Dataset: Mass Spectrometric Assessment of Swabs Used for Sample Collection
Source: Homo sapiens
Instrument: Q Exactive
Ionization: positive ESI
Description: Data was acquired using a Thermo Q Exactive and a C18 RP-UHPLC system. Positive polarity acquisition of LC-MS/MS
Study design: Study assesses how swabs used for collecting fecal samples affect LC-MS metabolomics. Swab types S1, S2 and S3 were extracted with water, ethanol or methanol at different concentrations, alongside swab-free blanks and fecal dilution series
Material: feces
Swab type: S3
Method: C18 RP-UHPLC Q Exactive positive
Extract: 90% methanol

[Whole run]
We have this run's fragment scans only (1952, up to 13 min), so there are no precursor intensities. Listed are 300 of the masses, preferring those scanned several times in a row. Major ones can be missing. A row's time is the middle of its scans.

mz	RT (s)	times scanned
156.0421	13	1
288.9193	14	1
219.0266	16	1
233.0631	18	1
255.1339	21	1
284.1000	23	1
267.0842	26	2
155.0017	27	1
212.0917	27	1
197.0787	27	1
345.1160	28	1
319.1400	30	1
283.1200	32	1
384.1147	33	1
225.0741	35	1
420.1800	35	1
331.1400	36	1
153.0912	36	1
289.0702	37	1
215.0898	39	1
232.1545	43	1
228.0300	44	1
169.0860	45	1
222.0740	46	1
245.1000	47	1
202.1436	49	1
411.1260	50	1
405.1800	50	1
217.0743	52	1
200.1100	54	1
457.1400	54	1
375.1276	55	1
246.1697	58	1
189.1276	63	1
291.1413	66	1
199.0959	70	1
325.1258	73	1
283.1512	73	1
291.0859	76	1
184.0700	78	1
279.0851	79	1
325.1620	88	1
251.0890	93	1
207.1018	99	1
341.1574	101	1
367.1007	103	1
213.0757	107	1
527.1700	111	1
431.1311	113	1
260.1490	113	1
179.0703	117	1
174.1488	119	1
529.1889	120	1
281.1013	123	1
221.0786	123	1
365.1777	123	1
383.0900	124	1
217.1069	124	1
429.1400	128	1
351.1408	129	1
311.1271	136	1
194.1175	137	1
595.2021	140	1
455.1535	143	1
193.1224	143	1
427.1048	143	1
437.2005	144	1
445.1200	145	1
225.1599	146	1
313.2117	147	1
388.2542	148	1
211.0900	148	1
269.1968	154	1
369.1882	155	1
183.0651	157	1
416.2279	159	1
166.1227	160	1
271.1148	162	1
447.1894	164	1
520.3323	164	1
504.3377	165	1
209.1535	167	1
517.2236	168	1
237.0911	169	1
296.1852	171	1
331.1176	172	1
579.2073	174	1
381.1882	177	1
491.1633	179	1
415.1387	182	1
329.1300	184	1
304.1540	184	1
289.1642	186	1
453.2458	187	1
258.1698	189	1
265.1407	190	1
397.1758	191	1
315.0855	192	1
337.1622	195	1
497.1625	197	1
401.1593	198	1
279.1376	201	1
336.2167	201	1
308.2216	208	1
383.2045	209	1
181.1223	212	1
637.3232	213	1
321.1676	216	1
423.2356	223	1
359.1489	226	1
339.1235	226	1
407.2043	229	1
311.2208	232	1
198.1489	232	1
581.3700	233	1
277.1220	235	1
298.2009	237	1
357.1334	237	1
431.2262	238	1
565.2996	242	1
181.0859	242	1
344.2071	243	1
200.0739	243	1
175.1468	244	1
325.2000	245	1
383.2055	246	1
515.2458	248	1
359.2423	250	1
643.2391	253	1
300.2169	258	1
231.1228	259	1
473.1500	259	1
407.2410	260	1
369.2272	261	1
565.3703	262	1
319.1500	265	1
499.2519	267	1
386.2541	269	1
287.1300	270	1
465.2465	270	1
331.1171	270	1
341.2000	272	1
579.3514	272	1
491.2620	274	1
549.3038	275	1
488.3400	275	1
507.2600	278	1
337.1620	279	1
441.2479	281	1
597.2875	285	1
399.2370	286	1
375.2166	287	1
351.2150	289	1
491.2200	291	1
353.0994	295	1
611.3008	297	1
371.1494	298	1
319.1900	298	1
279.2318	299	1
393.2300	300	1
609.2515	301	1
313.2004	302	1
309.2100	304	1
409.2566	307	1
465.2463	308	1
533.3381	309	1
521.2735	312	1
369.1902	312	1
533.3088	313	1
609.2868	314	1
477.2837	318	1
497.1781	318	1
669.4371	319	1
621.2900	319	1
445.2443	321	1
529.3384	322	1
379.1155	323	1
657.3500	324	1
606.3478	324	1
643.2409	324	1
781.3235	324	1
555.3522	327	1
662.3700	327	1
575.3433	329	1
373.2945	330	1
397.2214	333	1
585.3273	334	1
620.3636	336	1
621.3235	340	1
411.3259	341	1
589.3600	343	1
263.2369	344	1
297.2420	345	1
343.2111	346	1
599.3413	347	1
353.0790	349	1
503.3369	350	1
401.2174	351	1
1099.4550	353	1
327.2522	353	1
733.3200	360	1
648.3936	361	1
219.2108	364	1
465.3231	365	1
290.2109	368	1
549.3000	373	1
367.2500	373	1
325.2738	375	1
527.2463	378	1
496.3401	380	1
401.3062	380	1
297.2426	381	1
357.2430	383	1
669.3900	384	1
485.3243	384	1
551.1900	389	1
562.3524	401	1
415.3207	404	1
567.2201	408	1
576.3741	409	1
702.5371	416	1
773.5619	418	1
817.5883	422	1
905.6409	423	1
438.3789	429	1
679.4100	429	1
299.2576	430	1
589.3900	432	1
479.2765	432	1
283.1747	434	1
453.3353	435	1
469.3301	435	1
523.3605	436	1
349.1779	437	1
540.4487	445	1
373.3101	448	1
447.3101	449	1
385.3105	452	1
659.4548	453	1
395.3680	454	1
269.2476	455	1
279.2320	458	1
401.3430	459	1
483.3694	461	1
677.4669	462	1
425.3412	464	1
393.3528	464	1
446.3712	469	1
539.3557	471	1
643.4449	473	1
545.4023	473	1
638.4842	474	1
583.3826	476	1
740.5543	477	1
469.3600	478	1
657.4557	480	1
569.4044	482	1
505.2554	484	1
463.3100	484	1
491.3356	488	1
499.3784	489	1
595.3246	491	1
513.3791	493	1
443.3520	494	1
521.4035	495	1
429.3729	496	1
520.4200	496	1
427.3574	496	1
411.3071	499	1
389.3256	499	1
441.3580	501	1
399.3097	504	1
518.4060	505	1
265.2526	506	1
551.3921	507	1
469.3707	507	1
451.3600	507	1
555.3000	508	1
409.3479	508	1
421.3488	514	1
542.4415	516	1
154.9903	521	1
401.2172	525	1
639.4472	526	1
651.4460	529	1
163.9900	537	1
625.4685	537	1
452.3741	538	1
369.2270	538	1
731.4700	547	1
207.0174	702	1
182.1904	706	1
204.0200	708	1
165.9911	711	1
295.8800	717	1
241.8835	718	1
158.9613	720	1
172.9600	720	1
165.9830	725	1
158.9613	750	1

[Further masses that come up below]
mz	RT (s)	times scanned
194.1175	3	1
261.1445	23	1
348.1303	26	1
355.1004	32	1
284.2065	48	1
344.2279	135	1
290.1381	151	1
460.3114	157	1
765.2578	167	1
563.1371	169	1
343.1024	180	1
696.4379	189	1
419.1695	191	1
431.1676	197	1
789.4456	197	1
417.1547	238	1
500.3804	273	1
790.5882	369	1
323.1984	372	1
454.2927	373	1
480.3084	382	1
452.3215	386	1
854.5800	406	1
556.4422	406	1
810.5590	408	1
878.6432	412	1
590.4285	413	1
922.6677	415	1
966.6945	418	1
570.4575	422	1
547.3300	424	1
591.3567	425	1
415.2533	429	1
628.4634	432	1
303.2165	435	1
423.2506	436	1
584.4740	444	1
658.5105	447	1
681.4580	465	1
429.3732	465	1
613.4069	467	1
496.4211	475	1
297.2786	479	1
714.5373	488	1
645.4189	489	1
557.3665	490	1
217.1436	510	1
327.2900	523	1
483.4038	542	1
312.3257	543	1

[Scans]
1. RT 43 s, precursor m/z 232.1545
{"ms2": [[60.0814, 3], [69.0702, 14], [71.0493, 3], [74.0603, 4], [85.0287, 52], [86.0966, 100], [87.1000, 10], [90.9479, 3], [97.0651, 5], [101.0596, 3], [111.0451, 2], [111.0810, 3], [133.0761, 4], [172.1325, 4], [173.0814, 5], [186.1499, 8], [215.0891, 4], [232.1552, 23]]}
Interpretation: Level 3: CAR 4:0 | C11H21NO4 | [M+H]+.
Fragment ions: 69.0702: C5H9+; 74.0603: C3H8NO+; 85.0287: C4H5O2+; 86.0966: C5H12N+; 97.0651: C6H9O+; 173.0814: C8H13O4+ loss of C3H9N; 186.1499: C10H20NO2+ loss of CH2O2; 232.1552: precursor

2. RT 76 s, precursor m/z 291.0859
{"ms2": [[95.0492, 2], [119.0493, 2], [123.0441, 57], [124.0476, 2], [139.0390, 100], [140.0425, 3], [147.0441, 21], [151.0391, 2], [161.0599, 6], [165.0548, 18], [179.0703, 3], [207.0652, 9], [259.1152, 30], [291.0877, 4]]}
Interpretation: epicatechin, C15H14O6, [M+H]+, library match (level 2). SMILES Oc1cc(O)c2c(c1)OC(c1ccc(O)c(O)c1)C(O)C2 Ambiguous: 3`,4,4`,5,7-Pentahydroxyflavan (Oc1cc(O)c2c(c1)OC(c1ccc(O)c(O)c1)CC2O) fits too.
Fragment ions: 95.0492: C6H7O+; 119.0493: C8H7O+; 123.0441: C7H7O2+; 139.0390: C7H7O3+; 147.0441: C9H7O2+; 151.0391: C8H7O3+; 161.0599: C10H9O2+; 165.0548: C9H9O3+; 179.0703: C10H11O3+; 207.0652: C11H11O4+ loss of C4H4O2; 291.0877: precursor

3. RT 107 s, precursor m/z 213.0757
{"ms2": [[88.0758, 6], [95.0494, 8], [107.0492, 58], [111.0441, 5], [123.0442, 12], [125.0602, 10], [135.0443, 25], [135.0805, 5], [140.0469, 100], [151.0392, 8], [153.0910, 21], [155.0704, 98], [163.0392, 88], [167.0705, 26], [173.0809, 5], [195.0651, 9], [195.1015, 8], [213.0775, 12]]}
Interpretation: [M+H]+ of C10H12O5, probably Danielone, COc1cc(C(=O)CO)cc(OC)c1O.
Chance of each structure for C10H12O5 [M+H]+: Danielone, COc1cc(C(=O)CO)cc(OC)c1O: 0.74; something else: 0.26
Fragment ions: 95.0494: C6H7O+; 107.0492: C7H7O+; 111.0441: C6H7O2+; 123.0442: C7H7O2+ loss of C3H6O3; 125.0602: C7H9O2+ loss of C3H4O3; 135.0443: C8H7O2+ methylenedioxybenzyl or methoxybenzoyl; 135.0805: C9H11O+ loss of CH2O4; 140.0469: C7H8O3+•; 151.0392: C8H7O3+ loss of C2H6O2; 155.0704: C8H11O3+ (*c1cc(OC)c(O)c(OC)c1); 163.0392: C9H7O3+; 167.0705: C9H11O3+ loss of CH2O2; 195.0651: C10H11O4+ loss of H2O; 213.0775: precursor

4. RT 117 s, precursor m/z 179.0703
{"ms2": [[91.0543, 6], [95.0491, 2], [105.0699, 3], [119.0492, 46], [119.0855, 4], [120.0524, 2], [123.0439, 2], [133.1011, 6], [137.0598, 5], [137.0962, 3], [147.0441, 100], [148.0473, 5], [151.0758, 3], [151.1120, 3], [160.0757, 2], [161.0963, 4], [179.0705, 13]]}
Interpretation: Tentatively Methyl 4-hydroxycinnamate, COC(=O)C=Cc1ccc(O)cc1 (C10H10O3, [M+H]+). Likely class: Cinnamic acids and derivatives.
Chance of each structure for C10H10O3 [M+H]+: Methyl 4-hydroxycinnamate, COC(=O)C=Cc1ccc(O)cc1: 0.65; methyl (2E)-3-(3-hydroxyphenyl)acrylate, COC(=O)C=Cc1cccc(O)c1: 0.04; something else: 0.31
Fragment ions: 91.0543: C7H7+ loss of C3H4O3; 119.0492: C8H7O+ loss of C2H4O2; 137.0598: C8H9O2+ loss of C2H2O; 147.0441: C9H7O2+ loss of CH4O; 179.0705: precursor

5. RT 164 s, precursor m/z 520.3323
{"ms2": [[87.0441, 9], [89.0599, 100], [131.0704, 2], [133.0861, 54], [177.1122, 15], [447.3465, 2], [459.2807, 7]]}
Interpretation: undecaethylene glycol, C22H46O12, [M+NH4]+, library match (level 2). SMILES OCCOCCOCCOCCOCCOCCOCCOCCOCCOCCOCCO.
Fragment ions: 87.0441: C4H7O2+; 89.0599: C4H9O2+ (*CCOCCO); 131.0704: C6H11O3+; 177.1122: C8H17O4+ (*CCOCCOCCOCCO)

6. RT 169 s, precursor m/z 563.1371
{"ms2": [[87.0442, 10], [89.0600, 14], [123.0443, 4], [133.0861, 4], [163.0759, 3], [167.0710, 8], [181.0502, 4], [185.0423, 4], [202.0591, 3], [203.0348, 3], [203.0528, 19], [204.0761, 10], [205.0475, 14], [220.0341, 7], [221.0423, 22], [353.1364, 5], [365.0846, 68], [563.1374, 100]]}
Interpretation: Tentatively COc1cc(C(=O)OCC2OC(Oc3c(OC)cc(C(=O)O)cc3OC)C(O)C(O)C2O)cc(OC)c1O or a related isomer (C24H28O14, [M+Na]+).
Chance of each structure for C24H28O14 [M+Na]+: COc1cc(C(=O)OCC2OC(Oc3c(OC)cc(C(=O)O)cc3OC)C(O)C(O)C2O)cc(OC)c1O: 0.21; COc1cc(C(=O)OCC2OC(OC(=O)c3cc(OC)c(O)c(OC)c3)C(O)C(O)C2O)cc(OC)c1O: 0.05; something else: 0.74
Fragment ions: 87.0442: C4H7O2+; 89.0600: C4H9O2+; 123.0443: C7H7O2+; 167.0710: C9H11O3+; 181.0502: C9H9O4+; 185.0423: C6H10NaO5+; 203.0528: C6H12NaO6+; 204.0761: C10H13NaO3+•; 205.0475: C9H10NaO4+; 220.0341: C9H9NaO5+•; 221.0423: C9H10NaO5+; 353.1364: C19H22NaO5+; 365.0846: C15H18NaO9+; 563.1374: precursor

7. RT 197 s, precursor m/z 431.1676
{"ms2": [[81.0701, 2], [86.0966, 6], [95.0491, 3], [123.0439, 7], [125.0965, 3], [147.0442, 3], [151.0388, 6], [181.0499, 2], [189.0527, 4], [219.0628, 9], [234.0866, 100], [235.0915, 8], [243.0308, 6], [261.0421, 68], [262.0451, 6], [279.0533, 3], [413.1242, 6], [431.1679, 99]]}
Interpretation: Tentatively COc1cc(C(O)C(CO)Oc2c(OC)cc(CCCO)cc2OC)ccc1O (C21H28O8, [M+Na]+).
Chance of each structure for C21H28O8 [M+Na]+: COc1cc(C(O)C(CO)Oc2c(OC)cc(CCCO)cc2OC)ccc1O: 0.60; COc1cc(C(O)CCO)cc(Oc2c(OC)cc(CCCO)cc2OC)c1O: 0.03; something else: 0.37
Fragment ions: 123.0439: C7H7O2+; 151.0388: C8H7O3+; 219.0628: C10H12NaO4+; 234.0866: C11H15NaO4+•; 431.1679: precursor

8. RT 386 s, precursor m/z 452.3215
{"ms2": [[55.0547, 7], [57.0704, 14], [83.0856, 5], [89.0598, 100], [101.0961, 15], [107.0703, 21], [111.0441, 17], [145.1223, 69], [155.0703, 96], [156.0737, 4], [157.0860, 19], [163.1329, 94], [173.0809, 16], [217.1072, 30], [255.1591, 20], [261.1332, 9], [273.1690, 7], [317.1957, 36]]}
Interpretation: [M+NH4]+ of C22H42O8, probably Bis[2-(2-butoxyethoxy)ethyl] hexandioate, CCCCOCCOCCOC(=O)CCCCC(=O)OCCOCCOCCCC.
Chance of each structure for C22H42O8 [M+NH4]+: Bis[2-(2-butoxyethoxy)ethyl] hexandioate, CCCCOCCOCCOC(=O)CCCCC(=O)OCCOCCOCCCC: 0.71; bis[2-(2-butoxyethoxy)ethyl] 2-propylpropanedioate, CCCCOCCOCCOC(=O)C(CCC)C(=O)OCCOCCOCCCC: 0.03; something else: 0.26
Fragment ions: 55.0547: C4H7+; 57.0704: C4H9+ (*CCCC); 83.0856: C6H11+; 89.0598: C4H9O2+; 101.0961: C6H13O+ (*CCOCCCC); 107.0703: C4H11O3+; 111.0441: C6H7O2+; 145.1223: C8H17O2+ (*CCOCCOCCCC); 155.0703: C8H11O3+; 157.0860: C8H13O3+; 163.1329: C8H19O3+ (*OCCOCCOCCCC); 173.0809: C8H13O4+; 217.1072: C10H17O5+

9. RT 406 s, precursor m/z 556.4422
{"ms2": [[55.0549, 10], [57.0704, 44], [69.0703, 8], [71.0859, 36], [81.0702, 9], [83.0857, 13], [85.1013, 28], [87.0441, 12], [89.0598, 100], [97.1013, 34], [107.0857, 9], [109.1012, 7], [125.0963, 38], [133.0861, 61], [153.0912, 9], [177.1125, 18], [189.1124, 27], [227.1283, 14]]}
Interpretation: Tentatively Octaethylene glycol monododecyl ether, CCCCCCCCCCCCOCCOCCOCCOCCOCCOCCOCCOCCO or a related isomer (C28H58O9, [M+NH4]+).
Chance of each structure for C28H58O9 [M+NH4]+: Octaethylene glycol monododecyl ether, CCCCCCCCCCCCOCCOCCOCCOCCOCCOCCOCCOCCO: 0.27; something else: 0.73
Fragment ions: 55.0549: C4H7+; 57.0704: C4H9+; 69.0703: C5H9+; 71.0859: C5H11+; 81.0702: C6H9+; 83.0857: C6H11+; 85.1013: C6H13+; 87.0441: C4H7O2+; 89.0598: C4H9O2+; 97.1013: C7H13+; 107.0857: C8H11+; 109.1012: C8H13+; 153.0912: C9H13O2+; 177.1125: C8H17O4+; 189.1124: C9H17O4+; 227.1283: C12H19O4+

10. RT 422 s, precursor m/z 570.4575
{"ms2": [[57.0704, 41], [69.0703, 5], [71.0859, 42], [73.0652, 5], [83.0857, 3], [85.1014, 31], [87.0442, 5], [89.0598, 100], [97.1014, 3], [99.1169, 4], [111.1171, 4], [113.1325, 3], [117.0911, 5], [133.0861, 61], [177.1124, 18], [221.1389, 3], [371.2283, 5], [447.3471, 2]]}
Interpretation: Tentatively CCCCCCCCCCCCCOCCOCCOCCOCCOCCOCCOCCOCCO or a related isomer (C29H60O9, [M+NH4]+). Likely class: Organooxygen compounds.
Chance of each structure for C29H60O9 [M+NH4]+: CCCCCCCCCCCCCOCCOCCOCCOCCOCCOCCOCCOCCO: 0.24; CC(C)CCCCCCCCCCOCCOCCOCCOCCOCCOCCOCCOCCO: 0.10; something else: 0.66
Fragment ions: 57.0704: C4H9+; 69.0703: C5H9+; 71.0859: C5H11+; 73.0652: C4H9O+; 85.1014: C6H13+; 87.0442: C4H7O2+; 89.0598: C4H9O2+; 99.1169: C7H15+; 117.0911: C6H13O2+; 177.1124: C8H17O4+; 371.2283: C16H35O9+

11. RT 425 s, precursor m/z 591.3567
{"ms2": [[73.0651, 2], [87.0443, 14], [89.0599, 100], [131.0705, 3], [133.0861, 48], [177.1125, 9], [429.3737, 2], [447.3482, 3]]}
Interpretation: C26H54O14, seen as [M+H]+. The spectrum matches HO-PEG13-OH, OCCOCCOCCOCCOCCOCCOCCOCCOCCOCCOCCOCCOCCO (MSI level 2).
Fragment ions: 87.0443: C4H7O2+; 89.0599: C4H9O2+ (*CCOCCO); 131.0705: C6H11O3+; 177.1125: C8H17O4+ (*CCOCCOCCOCCO)

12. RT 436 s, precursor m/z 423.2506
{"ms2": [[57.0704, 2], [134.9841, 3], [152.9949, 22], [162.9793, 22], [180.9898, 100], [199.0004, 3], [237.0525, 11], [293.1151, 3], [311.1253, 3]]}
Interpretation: Tentatively dibutyl 2-dibutoxyphosphorylbutanedioate, CCCCOC(=O)CC(C(=O)OCCCC)P(=O)(OCCCC)OCCCC (C20H39O7P, [M+H]+).
Chance of each structure for C20H39O7P [M+H]+: dibutyl 2-dibutoxyphosphorylbutanedioate, CCCCOC(=O)CC(C(=O)OCCCC)P(=O)(OCCCC)OCCCC: 0.63; something else: 0.37
Fragment ions: 152.9949: C3H6O5P+; 162.9793: C4H4O5P+; 180.9898: C4H6O6P+; 237.0525: C8H14O6P+

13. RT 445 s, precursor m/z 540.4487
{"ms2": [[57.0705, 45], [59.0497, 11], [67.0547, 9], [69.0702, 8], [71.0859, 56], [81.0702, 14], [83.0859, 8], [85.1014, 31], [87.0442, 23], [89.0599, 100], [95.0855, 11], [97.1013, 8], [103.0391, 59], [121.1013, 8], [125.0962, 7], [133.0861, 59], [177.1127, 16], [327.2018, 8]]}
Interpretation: Tentatively CCCCCCCCCCCCCCOCCOCCOCCOCCOCCOCCOCCO or a related isomer (C28H58O8, [M+NH4]+).
Chance of each structure for C28H58O8 [M+NH4]+: CCCCCCCCCCCCCCOCCOCCOCCOCCOCCOCCOCCO: 0.29; something else: 0.71
Fragment ions: 57.0705: C4H9+; 59.0497: C3H7O+; 67.0547: C5H7+; 69.0702: C5H9+; 71.0859: C5H11+; 81.0702: C6H9+; 83.0859: C6H11+; 85.1014: C6H13+; 87.0442: C4H7O2+; 95.0855: C7H11+; 97.1013: C7H13+; 103.0391: C4H7O3+; 327.2018: C14H31O8+

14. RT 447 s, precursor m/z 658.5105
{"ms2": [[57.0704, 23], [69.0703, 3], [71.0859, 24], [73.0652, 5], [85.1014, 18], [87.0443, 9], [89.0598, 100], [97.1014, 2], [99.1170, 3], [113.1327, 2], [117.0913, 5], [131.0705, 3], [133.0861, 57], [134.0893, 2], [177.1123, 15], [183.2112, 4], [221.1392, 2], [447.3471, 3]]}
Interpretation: Tentatively C13-Alcohol-10-ethoxylate, CCCCCCCCCCCCCOCCOCCOCCOCCOCCOCCOCCOCCOCCOCCO or a related isomer (C33H68O11, [M+NH4]+).
Chance of each structure for C33H68O11 [M+NH4]+: C13-Alcohol-10-ethoxylate, CCCCCCCCCCCCCOCCOCCOCCOCCOCCOCCOCCOCCOCCOCCO: 0.21; CC(C)CCCCCCCCCCOCCOCCOCCOCCOCCOCCOCCOCCOCCOCCO: 0.04; something else: 0.75
Fragment ions: 57.0704: C4H9+; 71.0859: C5H11+; 73.0652: C4H9O+; 85.1014: C6H13+; 87.0443: C4H7O2+; 89.0598: C4H9O2+; 117.0913: C6H13O2+; 177.1123: C8H17O4+

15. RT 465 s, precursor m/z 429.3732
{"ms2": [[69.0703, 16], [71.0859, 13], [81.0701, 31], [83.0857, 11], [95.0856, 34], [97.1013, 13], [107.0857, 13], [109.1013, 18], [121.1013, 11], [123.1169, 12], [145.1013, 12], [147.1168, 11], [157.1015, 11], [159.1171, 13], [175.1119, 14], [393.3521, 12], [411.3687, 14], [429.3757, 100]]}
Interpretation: Tentatively CCC(CCC(C)C1CCC2C3C(=O)C=C4CC(O)CCC4(C)C3CCC12C)C(C)C or a related isomer (C29H48O2, [M+H]+).
Chance of each structure for C29H48O2 [M+H]+: CCC(CCC(C)C1CCC2C3C(=O)C=C4CC(O)CCC4(C)C3CCC12C)C(C)C: 0.28; Stigmastane-3,6-dione, CCC(CCC(C)C1CCC2C3CC(=O)C4CC(=O)CCC4(C)C3CCC12C)C(C)C: 0.08; CCC(CCC(C)C1CCC2C3C(C=O)=C4CC(O)CCC4(C)C3CCC12C)C(C)C: 0.04; CCC(CCC(C)C1CCC2C3C(=O)C(=O)C4CCCCC4(C)C3CCC12C)C(C)C: 0.03; something else: 0.57
Fragment ions: 69.0703: C5H9+; 71.0859: C5H11+; 81.0701: C6H9+; 83.0857: C6H11+; 95.0856: C7H11+; 97.1013: C7H13+; 107.0857: C8H11+; 109.1013: C8H13+; 123.1169: C9H15+; 145.1013: C11H13+; 147.1168: C11H15+; 157.1015: C12H13+; 159.1171: C12H15+; 175.1119: C12H15O+; 393.3521: C29H45+ loss of 2 H2O; 429.3757: precursor

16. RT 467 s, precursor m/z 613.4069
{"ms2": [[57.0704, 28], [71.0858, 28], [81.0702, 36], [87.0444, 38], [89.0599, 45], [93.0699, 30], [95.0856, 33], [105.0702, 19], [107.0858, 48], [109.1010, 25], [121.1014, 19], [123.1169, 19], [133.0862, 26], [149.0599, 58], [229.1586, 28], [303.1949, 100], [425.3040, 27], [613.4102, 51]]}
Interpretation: Tentatively CCC(CCC(C)C1CCC2C3C(=O)C=C4CC(OC5OC(CO)C(O)C(O)C5O)CCC4(C)C3CCC12C)C(C)C or a related isomer (C35H58O7, [M+Na]+). Another ion of the same compound would help confirm this.
Fragment ions: 57.0704: C4H9+; 71.0858: C5H11+; 81.0702: C6H9+; 87.0444: C4H7O2+; 93.0699: C7H9+; 95.0856: C7H11+; 105.0702: C8H9+; 107.0858: C8H11+; 109.1010: C8H13+; 123.1169: C9H15+; 149.0599: C9H9O2+; 229.1586: C16H21O+; 303.1949: C19H27O3+; 613.4102: precursor

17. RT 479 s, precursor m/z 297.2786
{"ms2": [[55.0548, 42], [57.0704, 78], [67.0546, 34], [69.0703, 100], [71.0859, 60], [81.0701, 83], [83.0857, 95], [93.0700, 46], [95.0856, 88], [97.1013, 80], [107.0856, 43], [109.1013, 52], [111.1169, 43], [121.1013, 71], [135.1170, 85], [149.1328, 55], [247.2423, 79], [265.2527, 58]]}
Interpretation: A weak lead: FA 18:1 methyl ester, C19H36O2, [M+H]+.
Fragment ions: 55.0548: C4H7+; 57.0704: C4H9+; 67.0546: C5H7+; 69.0703: C5H9+; 71.0859: C5H11+; 81.0701: C6H9+; 83.0857: C6H11+; 93.0700: C7H9+; 95.0856: C7H11+; 97.1013: C7H13+; 107.0856: C8H11+; 109.1013: C8H13+; 111.1169: C8H15+; 135.1170: C10H15+; 149.1328: C11H17+; 247.2423: C18H31+; 265.2527: C18H33O+ loss of CH4O

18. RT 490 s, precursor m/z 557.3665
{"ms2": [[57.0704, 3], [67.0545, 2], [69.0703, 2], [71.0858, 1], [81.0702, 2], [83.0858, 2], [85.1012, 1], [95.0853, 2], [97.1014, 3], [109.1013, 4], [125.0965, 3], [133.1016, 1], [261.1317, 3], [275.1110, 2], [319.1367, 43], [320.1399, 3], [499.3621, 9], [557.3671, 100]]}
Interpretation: Tentatively CCCCCCCCCCCCCCCC(=O)OCCOCCOCCOCCOCCOCC(=O)O or a related isomer (C28H54O9, [M+Na]+). A better scan would help confirm this.
Fragment ions: 57.0704: C4H9+; 69.0703: C5H9+; 81.0702: C6H9+; 97.1014: C7H13+; 109.1013: C8H13+; 261.1317: C10H22NaO6+; 275.1110: C10H20NaO7+; 319.1367: C12H24NaO8+; 557.3671: precursor

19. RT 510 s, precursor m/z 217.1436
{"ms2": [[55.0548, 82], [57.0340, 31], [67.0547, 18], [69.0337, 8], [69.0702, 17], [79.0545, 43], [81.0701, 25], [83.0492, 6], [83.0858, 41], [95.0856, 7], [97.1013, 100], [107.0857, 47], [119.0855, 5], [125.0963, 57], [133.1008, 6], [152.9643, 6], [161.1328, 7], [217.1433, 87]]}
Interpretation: A weak lead: MG 8:0;O, C11H22O5, [M+H-H2O]+.
Fragment ions: 55.0548: C4H7+; 57.0340: C3H5O+; 67.0547: C5H7+; 69.0337: C4H5O+; 69.0702: C5H9+; 79.0545: C6H7+; 81.0701: C6H9+; 83.0492: C5H7O+; 83.0858: C6H11+; 95.0856: C7H11+; 97.1013: C7H13+; 107.0857: C8H11+; 119.0855: C9H11+; 217.1433: precursor

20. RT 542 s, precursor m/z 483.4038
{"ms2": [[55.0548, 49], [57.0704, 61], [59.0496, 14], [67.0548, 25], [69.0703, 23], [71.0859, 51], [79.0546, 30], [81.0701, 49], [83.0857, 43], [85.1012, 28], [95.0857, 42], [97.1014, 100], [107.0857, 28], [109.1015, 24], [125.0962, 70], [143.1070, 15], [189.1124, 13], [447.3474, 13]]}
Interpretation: Tentatively CCCCCCCCCCCCCCCCC(=O)OCC(CO)OC(=O)CCCCCCCOC or a related isomer (C29H56O6, [M+H-H2O]+).
Fragment ions: 55.0548: C4H7+; 57.0704: C4H9+; 59.0496: C3H7O+; 67.0548: C5H7+; 69.0703: C5H9+; 71.0859: C5H11+; 79.0546: C6H7+; 81.0701: C6H9+; 83.0857: C6H11+; 85.1012: C6H13+; 95.0857: C7H11+; 97.1014: C7H13+; 107.0857: C8H11+; 109.1015: C8H13+; 143.1070: C8H15O2+; 189.1124: C9H17O4+

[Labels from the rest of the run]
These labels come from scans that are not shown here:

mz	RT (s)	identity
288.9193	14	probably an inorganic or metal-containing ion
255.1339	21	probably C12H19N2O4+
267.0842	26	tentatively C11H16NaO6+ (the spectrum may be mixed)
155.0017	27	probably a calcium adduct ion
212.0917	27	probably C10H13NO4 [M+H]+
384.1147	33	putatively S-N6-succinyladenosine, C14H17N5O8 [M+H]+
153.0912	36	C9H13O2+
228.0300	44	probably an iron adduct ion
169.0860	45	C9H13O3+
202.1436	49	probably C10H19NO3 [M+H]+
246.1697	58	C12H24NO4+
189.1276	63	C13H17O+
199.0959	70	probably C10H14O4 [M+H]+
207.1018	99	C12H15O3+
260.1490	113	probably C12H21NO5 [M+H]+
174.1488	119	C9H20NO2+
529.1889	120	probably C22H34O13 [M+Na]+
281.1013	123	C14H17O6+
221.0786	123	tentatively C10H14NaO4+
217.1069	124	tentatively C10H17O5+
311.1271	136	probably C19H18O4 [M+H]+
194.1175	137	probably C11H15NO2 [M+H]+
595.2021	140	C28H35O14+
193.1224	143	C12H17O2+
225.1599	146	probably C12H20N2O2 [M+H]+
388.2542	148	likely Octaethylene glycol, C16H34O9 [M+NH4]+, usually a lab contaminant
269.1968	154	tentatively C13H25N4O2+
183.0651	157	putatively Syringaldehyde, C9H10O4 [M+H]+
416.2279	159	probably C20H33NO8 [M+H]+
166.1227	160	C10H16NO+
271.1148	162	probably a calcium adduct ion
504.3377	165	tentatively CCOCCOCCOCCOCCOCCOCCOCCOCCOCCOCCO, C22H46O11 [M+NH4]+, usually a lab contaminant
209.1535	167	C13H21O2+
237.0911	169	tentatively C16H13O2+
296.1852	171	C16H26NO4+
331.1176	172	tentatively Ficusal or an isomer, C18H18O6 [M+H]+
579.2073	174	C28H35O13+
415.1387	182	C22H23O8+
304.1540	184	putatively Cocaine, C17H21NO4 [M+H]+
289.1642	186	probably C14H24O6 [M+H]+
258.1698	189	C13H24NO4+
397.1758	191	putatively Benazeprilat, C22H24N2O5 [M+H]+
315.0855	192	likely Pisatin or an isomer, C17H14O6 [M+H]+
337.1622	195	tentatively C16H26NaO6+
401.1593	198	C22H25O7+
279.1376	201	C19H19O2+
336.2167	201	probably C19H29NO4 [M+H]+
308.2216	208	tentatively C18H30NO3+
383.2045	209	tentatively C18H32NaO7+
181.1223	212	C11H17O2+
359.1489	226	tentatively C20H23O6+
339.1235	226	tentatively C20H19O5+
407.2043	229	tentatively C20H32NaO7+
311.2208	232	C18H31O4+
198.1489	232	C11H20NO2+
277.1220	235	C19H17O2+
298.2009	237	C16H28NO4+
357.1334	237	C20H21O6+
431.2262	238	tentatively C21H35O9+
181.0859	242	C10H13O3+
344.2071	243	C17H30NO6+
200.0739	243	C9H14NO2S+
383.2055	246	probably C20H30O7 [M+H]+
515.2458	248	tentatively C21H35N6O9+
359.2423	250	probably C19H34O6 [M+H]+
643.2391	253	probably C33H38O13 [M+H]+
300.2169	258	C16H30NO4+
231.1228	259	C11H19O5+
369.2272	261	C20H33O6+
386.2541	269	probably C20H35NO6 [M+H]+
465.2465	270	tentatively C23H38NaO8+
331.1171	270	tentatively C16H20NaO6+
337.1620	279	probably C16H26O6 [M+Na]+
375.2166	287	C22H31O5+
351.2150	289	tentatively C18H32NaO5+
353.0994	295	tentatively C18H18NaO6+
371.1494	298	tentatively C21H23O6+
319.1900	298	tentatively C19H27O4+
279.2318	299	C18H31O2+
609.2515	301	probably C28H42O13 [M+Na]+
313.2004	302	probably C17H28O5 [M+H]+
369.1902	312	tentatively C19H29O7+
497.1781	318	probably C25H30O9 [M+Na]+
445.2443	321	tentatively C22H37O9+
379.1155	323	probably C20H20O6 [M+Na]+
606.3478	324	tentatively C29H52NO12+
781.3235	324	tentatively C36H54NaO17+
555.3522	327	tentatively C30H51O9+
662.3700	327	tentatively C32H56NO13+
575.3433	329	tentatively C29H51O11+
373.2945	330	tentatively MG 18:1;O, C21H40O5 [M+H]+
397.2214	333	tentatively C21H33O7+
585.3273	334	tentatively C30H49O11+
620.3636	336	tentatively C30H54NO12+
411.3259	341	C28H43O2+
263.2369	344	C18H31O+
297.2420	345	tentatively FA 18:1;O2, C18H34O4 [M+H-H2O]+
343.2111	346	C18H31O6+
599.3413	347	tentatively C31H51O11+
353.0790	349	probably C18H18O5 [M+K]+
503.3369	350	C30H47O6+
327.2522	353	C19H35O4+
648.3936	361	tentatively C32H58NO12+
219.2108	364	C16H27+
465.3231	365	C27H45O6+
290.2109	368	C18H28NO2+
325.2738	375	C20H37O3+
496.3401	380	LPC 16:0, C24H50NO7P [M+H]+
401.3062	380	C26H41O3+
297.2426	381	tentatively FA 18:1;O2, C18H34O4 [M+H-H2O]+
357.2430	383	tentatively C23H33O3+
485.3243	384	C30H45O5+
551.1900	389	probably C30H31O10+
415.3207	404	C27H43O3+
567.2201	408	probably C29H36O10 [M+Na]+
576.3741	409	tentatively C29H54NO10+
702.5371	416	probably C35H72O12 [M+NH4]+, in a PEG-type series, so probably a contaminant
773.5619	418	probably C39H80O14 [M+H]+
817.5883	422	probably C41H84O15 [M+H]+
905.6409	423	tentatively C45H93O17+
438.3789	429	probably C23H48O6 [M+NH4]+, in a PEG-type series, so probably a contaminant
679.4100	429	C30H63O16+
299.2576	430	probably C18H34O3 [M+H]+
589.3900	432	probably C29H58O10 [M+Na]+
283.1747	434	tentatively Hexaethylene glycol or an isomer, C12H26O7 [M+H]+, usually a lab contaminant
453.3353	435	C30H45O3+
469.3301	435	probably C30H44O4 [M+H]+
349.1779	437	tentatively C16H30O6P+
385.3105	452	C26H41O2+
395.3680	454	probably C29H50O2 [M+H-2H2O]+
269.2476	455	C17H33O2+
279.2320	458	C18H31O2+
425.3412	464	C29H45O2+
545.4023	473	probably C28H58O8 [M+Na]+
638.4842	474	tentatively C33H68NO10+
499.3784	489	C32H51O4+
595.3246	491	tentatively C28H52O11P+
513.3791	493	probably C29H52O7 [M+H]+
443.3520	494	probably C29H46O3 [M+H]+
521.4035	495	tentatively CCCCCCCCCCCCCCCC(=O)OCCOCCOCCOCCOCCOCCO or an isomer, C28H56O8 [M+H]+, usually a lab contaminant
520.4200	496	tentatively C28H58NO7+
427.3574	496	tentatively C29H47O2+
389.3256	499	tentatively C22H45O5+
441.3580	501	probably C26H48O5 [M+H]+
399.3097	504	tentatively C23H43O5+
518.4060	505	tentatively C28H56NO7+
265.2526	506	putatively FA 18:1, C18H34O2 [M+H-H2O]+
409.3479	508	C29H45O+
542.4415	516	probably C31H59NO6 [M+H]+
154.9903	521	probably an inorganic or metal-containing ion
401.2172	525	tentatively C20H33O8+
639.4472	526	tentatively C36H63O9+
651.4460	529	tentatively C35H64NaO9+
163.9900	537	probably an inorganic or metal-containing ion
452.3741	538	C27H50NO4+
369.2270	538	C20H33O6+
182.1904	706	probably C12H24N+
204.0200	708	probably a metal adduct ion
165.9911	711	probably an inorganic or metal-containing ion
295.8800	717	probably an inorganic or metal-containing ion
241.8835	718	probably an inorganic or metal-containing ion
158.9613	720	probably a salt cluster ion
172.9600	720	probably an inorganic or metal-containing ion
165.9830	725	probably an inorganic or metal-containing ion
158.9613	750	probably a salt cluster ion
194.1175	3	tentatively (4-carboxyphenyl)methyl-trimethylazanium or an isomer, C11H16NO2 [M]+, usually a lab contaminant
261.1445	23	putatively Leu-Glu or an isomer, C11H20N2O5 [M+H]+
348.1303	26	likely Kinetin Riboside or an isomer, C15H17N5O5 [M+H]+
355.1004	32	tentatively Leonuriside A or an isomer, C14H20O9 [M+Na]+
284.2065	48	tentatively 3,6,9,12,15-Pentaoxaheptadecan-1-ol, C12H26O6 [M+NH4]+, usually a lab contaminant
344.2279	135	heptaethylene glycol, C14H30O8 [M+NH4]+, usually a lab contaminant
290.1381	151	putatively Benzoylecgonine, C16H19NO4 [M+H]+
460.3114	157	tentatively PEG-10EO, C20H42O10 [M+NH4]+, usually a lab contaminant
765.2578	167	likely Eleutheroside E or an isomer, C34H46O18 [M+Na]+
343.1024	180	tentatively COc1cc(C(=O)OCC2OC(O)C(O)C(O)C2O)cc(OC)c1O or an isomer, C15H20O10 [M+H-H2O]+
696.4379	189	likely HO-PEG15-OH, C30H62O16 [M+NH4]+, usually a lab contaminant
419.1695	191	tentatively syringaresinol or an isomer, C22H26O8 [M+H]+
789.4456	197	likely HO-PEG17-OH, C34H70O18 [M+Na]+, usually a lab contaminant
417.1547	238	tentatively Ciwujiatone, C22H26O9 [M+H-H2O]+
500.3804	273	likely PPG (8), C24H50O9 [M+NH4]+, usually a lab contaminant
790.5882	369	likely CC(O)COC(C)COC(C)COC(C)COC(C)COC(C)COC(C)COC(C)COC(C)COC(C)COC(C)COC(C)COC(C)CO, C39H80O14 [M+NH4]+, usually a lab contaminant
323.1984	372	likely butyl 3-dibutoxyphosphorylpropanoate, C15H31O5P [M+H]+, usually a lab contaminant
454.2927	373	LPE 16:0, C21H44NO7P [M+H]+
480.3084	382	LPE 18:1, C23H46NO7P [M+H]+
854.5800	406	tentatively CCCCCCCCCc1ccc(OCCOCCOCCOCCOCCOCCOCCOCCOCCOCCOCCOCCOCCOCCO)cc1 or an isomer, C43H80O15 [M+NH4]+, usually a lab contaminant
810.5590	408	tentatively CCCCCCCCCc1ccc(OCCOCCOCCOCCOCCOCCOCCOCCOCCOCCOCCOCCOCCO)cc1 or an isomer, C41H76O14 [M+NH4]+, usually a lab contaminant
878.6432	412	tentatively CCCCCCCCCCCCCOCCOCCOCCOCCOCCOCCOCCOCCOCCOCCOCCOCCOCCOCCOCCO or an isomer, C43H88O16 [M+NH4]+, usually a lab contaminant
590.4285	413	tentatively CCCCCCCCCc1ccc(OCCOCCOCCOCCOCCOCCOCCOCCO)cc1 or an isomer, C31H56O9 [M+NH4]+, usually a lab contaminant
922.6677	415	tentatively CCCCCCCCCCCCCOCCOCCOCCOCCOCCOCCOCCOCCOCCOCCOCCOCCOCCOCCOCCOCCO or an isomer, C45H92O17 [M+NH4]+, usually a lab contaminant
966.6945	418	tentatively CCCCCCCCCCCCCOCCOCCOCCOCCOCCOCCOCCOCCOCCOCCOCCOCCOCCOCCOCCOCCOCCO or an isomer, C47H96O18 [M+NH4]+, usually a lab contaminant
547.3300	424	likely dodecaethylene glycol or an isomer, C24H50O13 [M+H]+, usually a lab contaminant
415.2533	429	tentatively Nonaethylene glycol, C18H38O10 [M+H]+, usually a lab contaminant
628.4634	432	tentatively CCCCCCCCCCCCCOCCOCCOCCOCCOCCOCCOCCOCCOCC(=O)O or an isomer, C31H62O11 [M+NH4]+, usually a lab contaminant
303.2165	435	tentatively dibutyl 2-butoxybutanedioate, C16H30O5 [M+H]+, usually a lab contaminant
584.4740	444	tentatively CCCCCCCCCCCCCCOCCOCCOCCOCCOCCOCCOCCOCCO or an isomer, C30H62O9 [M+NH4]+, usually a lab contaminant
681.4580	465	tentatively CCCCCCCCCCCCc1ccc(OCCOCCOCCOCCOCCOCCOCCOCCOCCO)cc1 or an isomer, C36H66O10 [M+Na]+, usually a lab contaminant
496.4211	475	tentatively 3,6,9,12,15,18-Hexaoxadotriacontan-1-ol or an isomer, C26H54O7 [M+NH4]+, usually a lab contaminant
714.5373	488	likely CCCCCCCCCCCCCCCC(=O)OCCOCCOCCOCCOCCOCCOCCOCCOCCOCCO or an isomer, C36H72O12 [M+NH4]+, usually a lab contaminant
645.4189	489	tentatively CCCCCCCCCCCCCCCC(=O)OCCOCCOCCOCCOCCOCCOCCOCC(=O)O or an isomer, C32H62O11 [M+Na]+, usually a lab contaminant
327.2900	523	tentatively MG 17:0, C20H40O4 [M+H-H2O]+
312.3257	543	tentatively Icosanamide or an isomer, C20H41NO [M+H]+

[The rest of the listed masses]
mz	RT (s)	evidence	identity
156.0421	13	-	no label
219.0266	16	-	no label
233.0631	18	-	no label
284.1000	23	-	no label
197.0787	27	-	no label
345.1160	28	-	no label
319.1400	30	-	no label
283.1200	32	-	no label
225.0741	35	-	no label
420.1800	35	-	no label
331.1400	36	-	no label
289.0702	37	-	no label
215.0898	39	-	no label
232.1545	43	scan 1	CAR 4:0, C11H21NO4 [M+H]+
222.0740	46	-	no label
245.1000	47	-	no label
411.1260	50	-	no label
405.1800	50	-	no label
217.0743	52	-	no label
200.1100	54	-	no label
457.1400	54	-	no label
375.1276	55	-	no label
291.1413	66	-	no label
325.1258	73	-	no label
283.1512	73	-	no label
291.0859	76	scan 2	putatively epicatechin or an isomer, C15H14O6 [M+H]+
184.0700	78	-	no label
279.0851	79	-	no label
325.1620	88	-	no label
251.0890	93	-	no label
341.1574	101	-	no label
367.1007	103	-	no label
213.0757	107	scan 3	likely Danielone, C10H12O5 [M+H]+
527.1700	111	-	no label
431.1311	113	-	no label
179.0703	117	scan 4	tentatively Methyl 4-hydroxycinnamate, C10H10O3 [M+H]+
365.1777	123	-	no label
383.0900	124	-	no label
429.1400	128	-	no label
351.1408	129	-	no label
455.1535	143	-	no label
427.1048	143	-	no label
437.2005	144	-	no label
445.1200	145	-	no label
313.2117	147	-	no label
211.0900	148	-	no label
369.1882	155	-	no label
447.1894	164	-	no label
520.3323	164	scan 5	putatively undecaethylene glycol, C22H46O12 [M+NH4]+, usually a lab contaminant
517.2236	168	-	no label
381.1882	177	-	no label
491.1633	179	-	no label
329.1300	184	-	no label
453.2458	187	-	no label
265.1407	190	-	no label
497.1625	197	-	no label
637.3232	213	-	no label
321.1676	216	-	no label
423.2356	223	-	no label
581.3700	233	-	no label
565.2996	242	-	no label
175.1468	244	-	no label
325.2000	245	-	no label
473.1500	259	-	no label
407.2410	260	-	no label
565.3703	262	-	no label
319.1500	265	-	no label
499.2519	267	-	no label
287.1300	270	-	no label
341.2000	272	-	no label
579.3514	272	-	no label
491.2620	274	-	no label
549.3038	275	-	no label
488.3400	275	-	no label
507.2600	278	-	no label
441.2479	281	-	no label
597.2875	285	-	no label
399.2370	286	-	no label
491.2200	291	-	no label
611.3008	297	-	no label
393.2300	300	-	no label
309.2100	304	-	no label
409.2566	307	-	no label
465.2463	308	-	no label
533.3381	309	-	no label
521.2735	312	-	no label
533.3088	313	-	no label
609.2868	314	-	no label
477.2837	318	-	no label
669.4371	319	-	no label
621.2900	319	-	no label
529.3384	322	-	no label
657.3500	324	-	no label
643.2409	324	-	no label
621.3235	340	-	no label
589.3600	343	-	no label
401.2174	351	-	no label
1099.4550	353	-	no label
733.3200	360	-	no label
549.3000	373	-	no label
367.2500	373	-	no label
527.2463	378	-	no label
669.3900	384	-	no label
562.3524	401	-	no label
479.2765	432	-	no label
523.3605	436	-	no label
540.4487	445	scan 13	tentatively CCCCCCCCCCCCCCOCCOCCOCCOCCOCCOCCOCCO or an isomer, C28H58O8 [M+NH4]+, usually a lab contaminant
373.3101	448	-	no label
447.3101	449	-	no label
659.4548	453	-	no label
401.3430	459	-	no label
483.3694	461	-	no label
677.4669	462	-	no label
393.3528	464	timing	probably [M+H-2H2O]+ of the molecule that gives 429.3732 (C29H48O2)
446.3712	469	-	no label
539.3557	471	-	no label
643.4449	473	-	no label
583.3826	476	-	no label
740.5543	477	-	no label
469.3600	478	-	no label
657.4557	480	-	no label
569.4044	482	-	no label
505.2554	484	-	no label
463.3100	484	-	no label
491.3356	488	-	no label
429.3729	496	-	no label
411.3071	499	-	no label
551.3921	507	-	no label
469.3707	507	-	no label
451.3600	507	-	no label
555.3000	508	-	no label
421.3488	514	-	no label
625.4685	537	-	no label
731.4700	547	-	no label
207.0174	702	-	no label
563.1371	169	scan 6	tentatively COc1cc(C(=O)OCC2OC(Oc3c(OC)cc(C(=O)O)cc3OC)C(O)C(O)C2O)cc(OC)c1O or an isomer, C24H28O14 [M+Na]+
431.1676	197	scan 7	tentatively COc1cc(C(O)C(CO)Oc2c(OC)cc(CCCO)cc2OC)ccc1O, C21H28O8 [M+Na]+
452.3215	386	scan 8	likely Bis[2-(2-butoxyethoxy)ethyl] hexandioate, C22H42O8 [M+NH4]+, usually a lab contaminant
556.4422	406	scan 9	tentatively Octaethylene glycol monododecyl ether or an isomer, C28H58O9 [M+NH4]+, usually a lab contaminant
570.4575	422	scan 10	tentatively CCCCCCCCCCCCCOCCOCCOCCOCCOCCOCCOCCOCCO or an isomer, C29H60O9 [M+NH4]+, usually a lab contaminant
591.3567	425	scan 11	putatively HO-PEG13-OH, C26H54O14 [M+H]+, usually a lab contaminant
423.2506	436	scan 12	tentatively dibutyl 2-dibutoxyphosphorylbutanedioate, C20H39O7P [M+H]+, usually a lab contaminant
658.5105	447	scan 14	tentatively C13-Alcohol-10-ethoxylate or an isomer, C33H68O11 [M+NH4]+, usually a lab contaminant
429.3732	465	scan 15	tentatively CCC(CCC(C)C1CCC2C3C(=O)C=C4CC(O)CCC4(C)C3CCC12C)C(C)C or an isomer, C29H48O2 [M+H]+
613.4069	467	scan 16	tentatively CCC(CCC(C)C1CCC2C3C(=O)C=C4CC(OC5OC(CO)C(O)C(O)C5O)CCC4(C)C3CCC12C)C(C)C or an isomer, C35H58O7 [M+Na]+
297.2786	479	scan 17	tentatively FA 18:1 methyl ester, C19H36O2 [M+H]+
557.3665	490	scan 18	tentatively CCCCCCCCCCCCCCCC(=O)OCCOCCOCCOCCOCCOCC(=O)O or an isomer, C28H54O9 [M+Na]+, usually a lab contaminant
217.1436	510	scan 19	tentatively MG 8:0;O, C11H22O5 [M+H-H2O]+
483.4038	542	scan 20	tentatively CCCCCCCCCCCCCCCCC(=O)OCC(CO)OC(=O)CCCCCCCOC or an isomer, C29H56O6 [M+H-H2O]+

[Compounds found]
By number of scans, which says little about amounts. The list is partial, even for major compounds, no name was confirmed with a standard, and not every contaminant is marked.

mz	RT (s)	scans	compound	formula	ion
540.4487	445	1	tentatively CCCCCCCCCCCCCCOCCOCCOCCOCCOCCOCCOCCO or an isomer, usually a lab contaminant	C28H58O8	[M+NH4]+
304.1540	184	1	putatively Cocaine	C17H21NO4	[M+H]+
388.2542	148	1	likely Octaethylene glycol, usually a lab contaminant	C16H34O9	[M+NH4]+
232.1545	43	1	CAR 4:0	C11H21NO4	[M+H]+
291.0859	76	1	putatively epicatechin or an isomer	C15H14O6	[M+H]+
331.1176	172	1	tentatively Ficusal or an isomer	C18H18O6	[M+H]+
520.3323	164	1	putatively undecaethylene glycol, usually a lab contaminant	C22H46O12	[M+NH4]+
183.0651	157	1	putatively Syringaldehyde	C9H10O4	[M+H]+
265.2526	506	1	putatively FA 18:1	C18H34O2	[M+H-H2O]+
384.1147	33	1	putatively S-N6-succinyladenosine	C14H17N5O8	[M+H]+
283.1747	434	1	tentatively Hexaethylene glycol or an isomer, usually a lab contaminant	C12H26O7	[M+H]+
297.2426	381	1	tentatively FA 18:1;O2	C18H34O4	[M+H-H2O]+
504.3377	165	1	tentatively CCOCCOCCOCCOCCOCCOCCOCCOCCOCCOCCO, usually a lab contaminant	C22H46O11	[M+NH4]+
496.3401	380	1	LPC 16:0	C24H50NO7P	[M+H]+
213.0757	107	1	likely Danielone	C10H12O5	[M+H]+
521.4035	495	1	tentatively CCCCCCCCCCCCCCCC(=O)OCCOCCOCCOCCOCCOCCO or an isomer, usually a lab contaminant	C28H56O8	[M+H]+
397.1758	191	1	putatively Benazeprilat	C22H24N2O5	[M+H]+
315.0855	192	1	likely Pisatin or an isomer	C17H14O6	[M+H]+
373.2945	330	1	tentatively MG 18:1;O	C21H40O5	[M+H]+
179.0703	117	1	tentatively Methyl 4-hydroxycinnamate	C10H10O3	[M+H]+
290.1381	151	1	putatively Benzoylecgonine	C16H19NO4	[M+H]+
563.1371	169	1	tentatively COc1cc(C(=O)OCC2OC(Oc3c(OC)cc(C(=O)O)cc3OC)C(O)C(O)C2O)cc(OC)c1O or an isomer	C24H28O14	[M+Na]+
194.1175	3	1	tentatively (4-carboxyphenyl)methyl-trimethylazanium or an isomer, usually a lab contaminant	C11H16NO2	[M]+
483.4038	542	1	tentatively CCCCCCCCCCCCCCCCC(=O)OCC(CO)OC(=O)CCCCCCCOC or an isomer	C29H56O6	[M+H-H2O]+
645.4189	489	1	tentatively CCCCCCCCCCCCCCCC(=O)OCCOCCOCCOCCOCCOCCOCCOCC(=O)O or an isomer, usually a lab contaminant	C32H62O11	[M+Na]+
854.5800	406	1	tentatively CCCCCCCCCc1ccc(OCCOCCOCCOCCOCCOCCOCCOCCOCCOCCOCCOCCOCCOCCO)cc1 or an isomer, usually a lab contaminant	C43H80O15	[M+NH4]+
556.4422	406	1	tentatively Octaethylene glycol monododecyl ether or an isomer, usually a lab contaminant	C28H58O9	[M+NH4]+
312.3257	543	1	tentatively Icosanamide or an isomer	C20H41NO	[M+H]+
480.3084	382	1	LPE 18:1	C23H46NO7P	[M+H]+
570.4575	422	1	tentatively CCCCCCCCCCCCCOCCOCCOCCOCCOCCOCCOCCOCCO or an isomer, usually a lab contaminant	C29H60O9	[M+NH4]+
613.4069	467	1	tentatively CCC(CCC(C)C1CCC2C3C(=O)C=C4CC(OC5OC(CO)C(O)C(O)C5O)CCC4(C)C3CCC12C)C(C)C or an isomer	C35H58O7	[M+Na]+
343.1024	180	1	tentatively COc1cc(C(=O)OCC2OC(O)C(O)C(O)C2O)cc(OC)c1O or an isomer	C15H20O10	[M+H-H2O]+
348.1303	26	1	likely Kinetin Riboside or an isomer	C15H17N5O5	[M+H]+
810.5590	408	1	tentatively CCCCCCCCCc1ccc(OCCOCCOCCOCCOCCOCCOCCOCCOCCOCCOCCOCCOCCO)cc1 or an isomer, usually a lab contaminant	C41H76O14	[M+NH4]+
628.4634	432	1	tentatively CCCCCCCCCCCCCOCCOCCOCCOCCOCCOCCOCCOCCOCC(=O)O or an isomer, usually a lab contaminant	C31H62O11	[M+NH4]+
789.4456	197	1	likely HO-PEG17-OH, usually a lab contaminant	C34H70O18	[M+Na]+
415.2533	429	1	tentatively Nonaethylene glycol, usually a lab contaminant	C18H38O10	[M+H]+
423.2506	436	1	tentatively dibutyl 2-dibutoxyphosphorylbutanedioate, usually a lab contaminant	C20H39O7P	[M+H]+
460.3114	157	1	tentatively PEG-10EO, usually a lab contaminant	C20H42O10	[M+NH4]+
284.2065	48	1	tentatively 3,6,9,12,15-Pentaoxaheptadecan-1-ol, usually a lab contaminant	C12H26O6	[M+NH4]+
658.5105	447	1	tentatively C13-Alcohol-10-ethoxylate or an isomer, usually a lab contaminant	C33H68O11	[M+NH4]+
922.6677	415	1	tentatively CCCCCCCCCCCCCOCCOCCOCCOCCOCCOCCOCCOCCOCCOCCOCCOCCOCCOCCOCCOCCO or an isomer, usually a lab contaminant	C45H92O17	[M+NH4]+
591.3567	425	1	putatively HO-PEG13-OH, usually a lab contaminant	C26H54O14	[M+H]+
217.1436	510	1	tentatively MG 8:0;O	C11H22O5	[M+H-H2O]+
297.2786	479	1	tentatively FA 18:1 methyl ester	C19H36O2	[M+H]+
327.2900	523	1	tentatively MG 17:0	C20H40O4	[M+H-H2O]+
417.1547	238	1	tentatively Ciwujiatone	C22H26O9	[M+H-H2O]+
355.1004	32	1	tentatively Leonuriside A or an isomer	C14H20O9	[M+Na]+
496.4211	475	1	tentatively 3,6,9,12,15,18-Hexaoxadotriacontan-1-ol or an isomer, usually a lab contaminant	C26H54O7	[M+NH4]+
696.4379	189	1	likely HO-PEG15-OH, usually a lab contaminant	C30H62O16	[M+NH4]+
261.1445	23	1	putatively Leu-Glu or an isomer	C11H20N2O5	[M+H]+
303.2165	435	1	tentatively dibutyl 2-butoxybutanedioate, usually a lab contaminant	C16H30O5	[M+H]+
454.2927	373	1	LPE 16:0	C21H44NO7P	[M+H]+
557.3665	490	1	tentatively CCCCCCCCCCCCCCCC(=O)OCCOCCOCCOCCOCCOCC(=O)O or an isomer, usually a lab contaminant	C28H54O9	[M+Na]+
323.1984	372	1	likely butyl 3-dibutoxyphosphorylpropanoate, usually a lab contaminant	C15H31O5P	[M+H]+
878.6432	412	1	tentatively CCCCCCCCCCCCCOCCOCCOCCOCCOCCOCCOCCOCCOCCOCCOCCOCCOCCOCCOCCO or an isomer, usually a lab contaminant	C43H88O16	[M+NH4]+
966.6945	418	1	tentatively CCCCCCCCCCCCCOCCOCCOCCOCCOCCOCCOCCOCCOCCOCCOCCOCCOCCOCCOCCOCCOCCO or an isomer, usually a lab contaminant	C47H96O18	[M+NH4]+
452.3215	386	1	likely Bis[2-(2-butoxyethoxy)ethyl] hexandioate, usually a lab contaminant	C22H42O8	[M+NH4]+
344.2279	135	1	heptaethylene glycol, usually a lab contaminant	C14H30O8	[M+NH4]+
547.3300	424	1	likely dodecaethylene glycol or an isomer, usually a lab contaminant	C24H50O13	[M+H]+
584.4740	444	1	tentatively CCCCCCCCCCCCCCOCCOCCOCCOCCOCCOCCOCCOCCO or an isomer, usually a lab contaminant	C30H62O9	[M+NH4]+
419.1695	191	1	tentatively syringaresinol or an isomer	C22H26O8	[M+H]+
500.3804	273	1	likely PPG (8), usually a lab contaminant	C24H50O9	[M+NH4]+
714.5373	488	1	likely CCCCCCCCCCCCCCCC(=O)OCCOCCOCCOCCOCCOCCOCCOCCOCCOCCO or an isomer, usually a lab contaminant	C36H72O12	[M+NH4]+
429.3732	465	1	tentatively CCC(CCC(C)C1CCC2C3C(=O)C=C4CC(O)CCC4(C)C3CCC12C)C(C)C or an isomer	C29H48O2	[M+H]+
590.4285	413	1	tentatively CCCCCCCCCc1ccc(OCCOCCOCCOCCOCCOCCOCCOCCO)cc1 or an isomer, usually a lab contaminant	C31H56O9	[M+NH4]+
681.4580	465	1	tentatively CCCCCCCCCCCCc1ccc(OCCOCCOCCOCCOCCOCCOCCOCCOCCO)cc1 or an isomer, usually a lab contaminant	C36H66O10	[M+Na]+
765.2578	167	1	likely Eleutheroside E or an isomer	C34H46O18	[M+Na]+
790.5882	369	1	likely CC(O)COC(C)COC(C)COC(C)COC(C)COC(C)COC(C)COC(C)COC(C)COC(C)COC(C)COC(C)COC(C)CO, usually a lab contaminant	C39H80O14	[M+NH4]+
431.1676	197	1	tentatively COc1cc(C(O)C(CO)Oc2c(OC)cc(CCCO)cc2OC)ccc1O	C21H28O8	[M+Na]+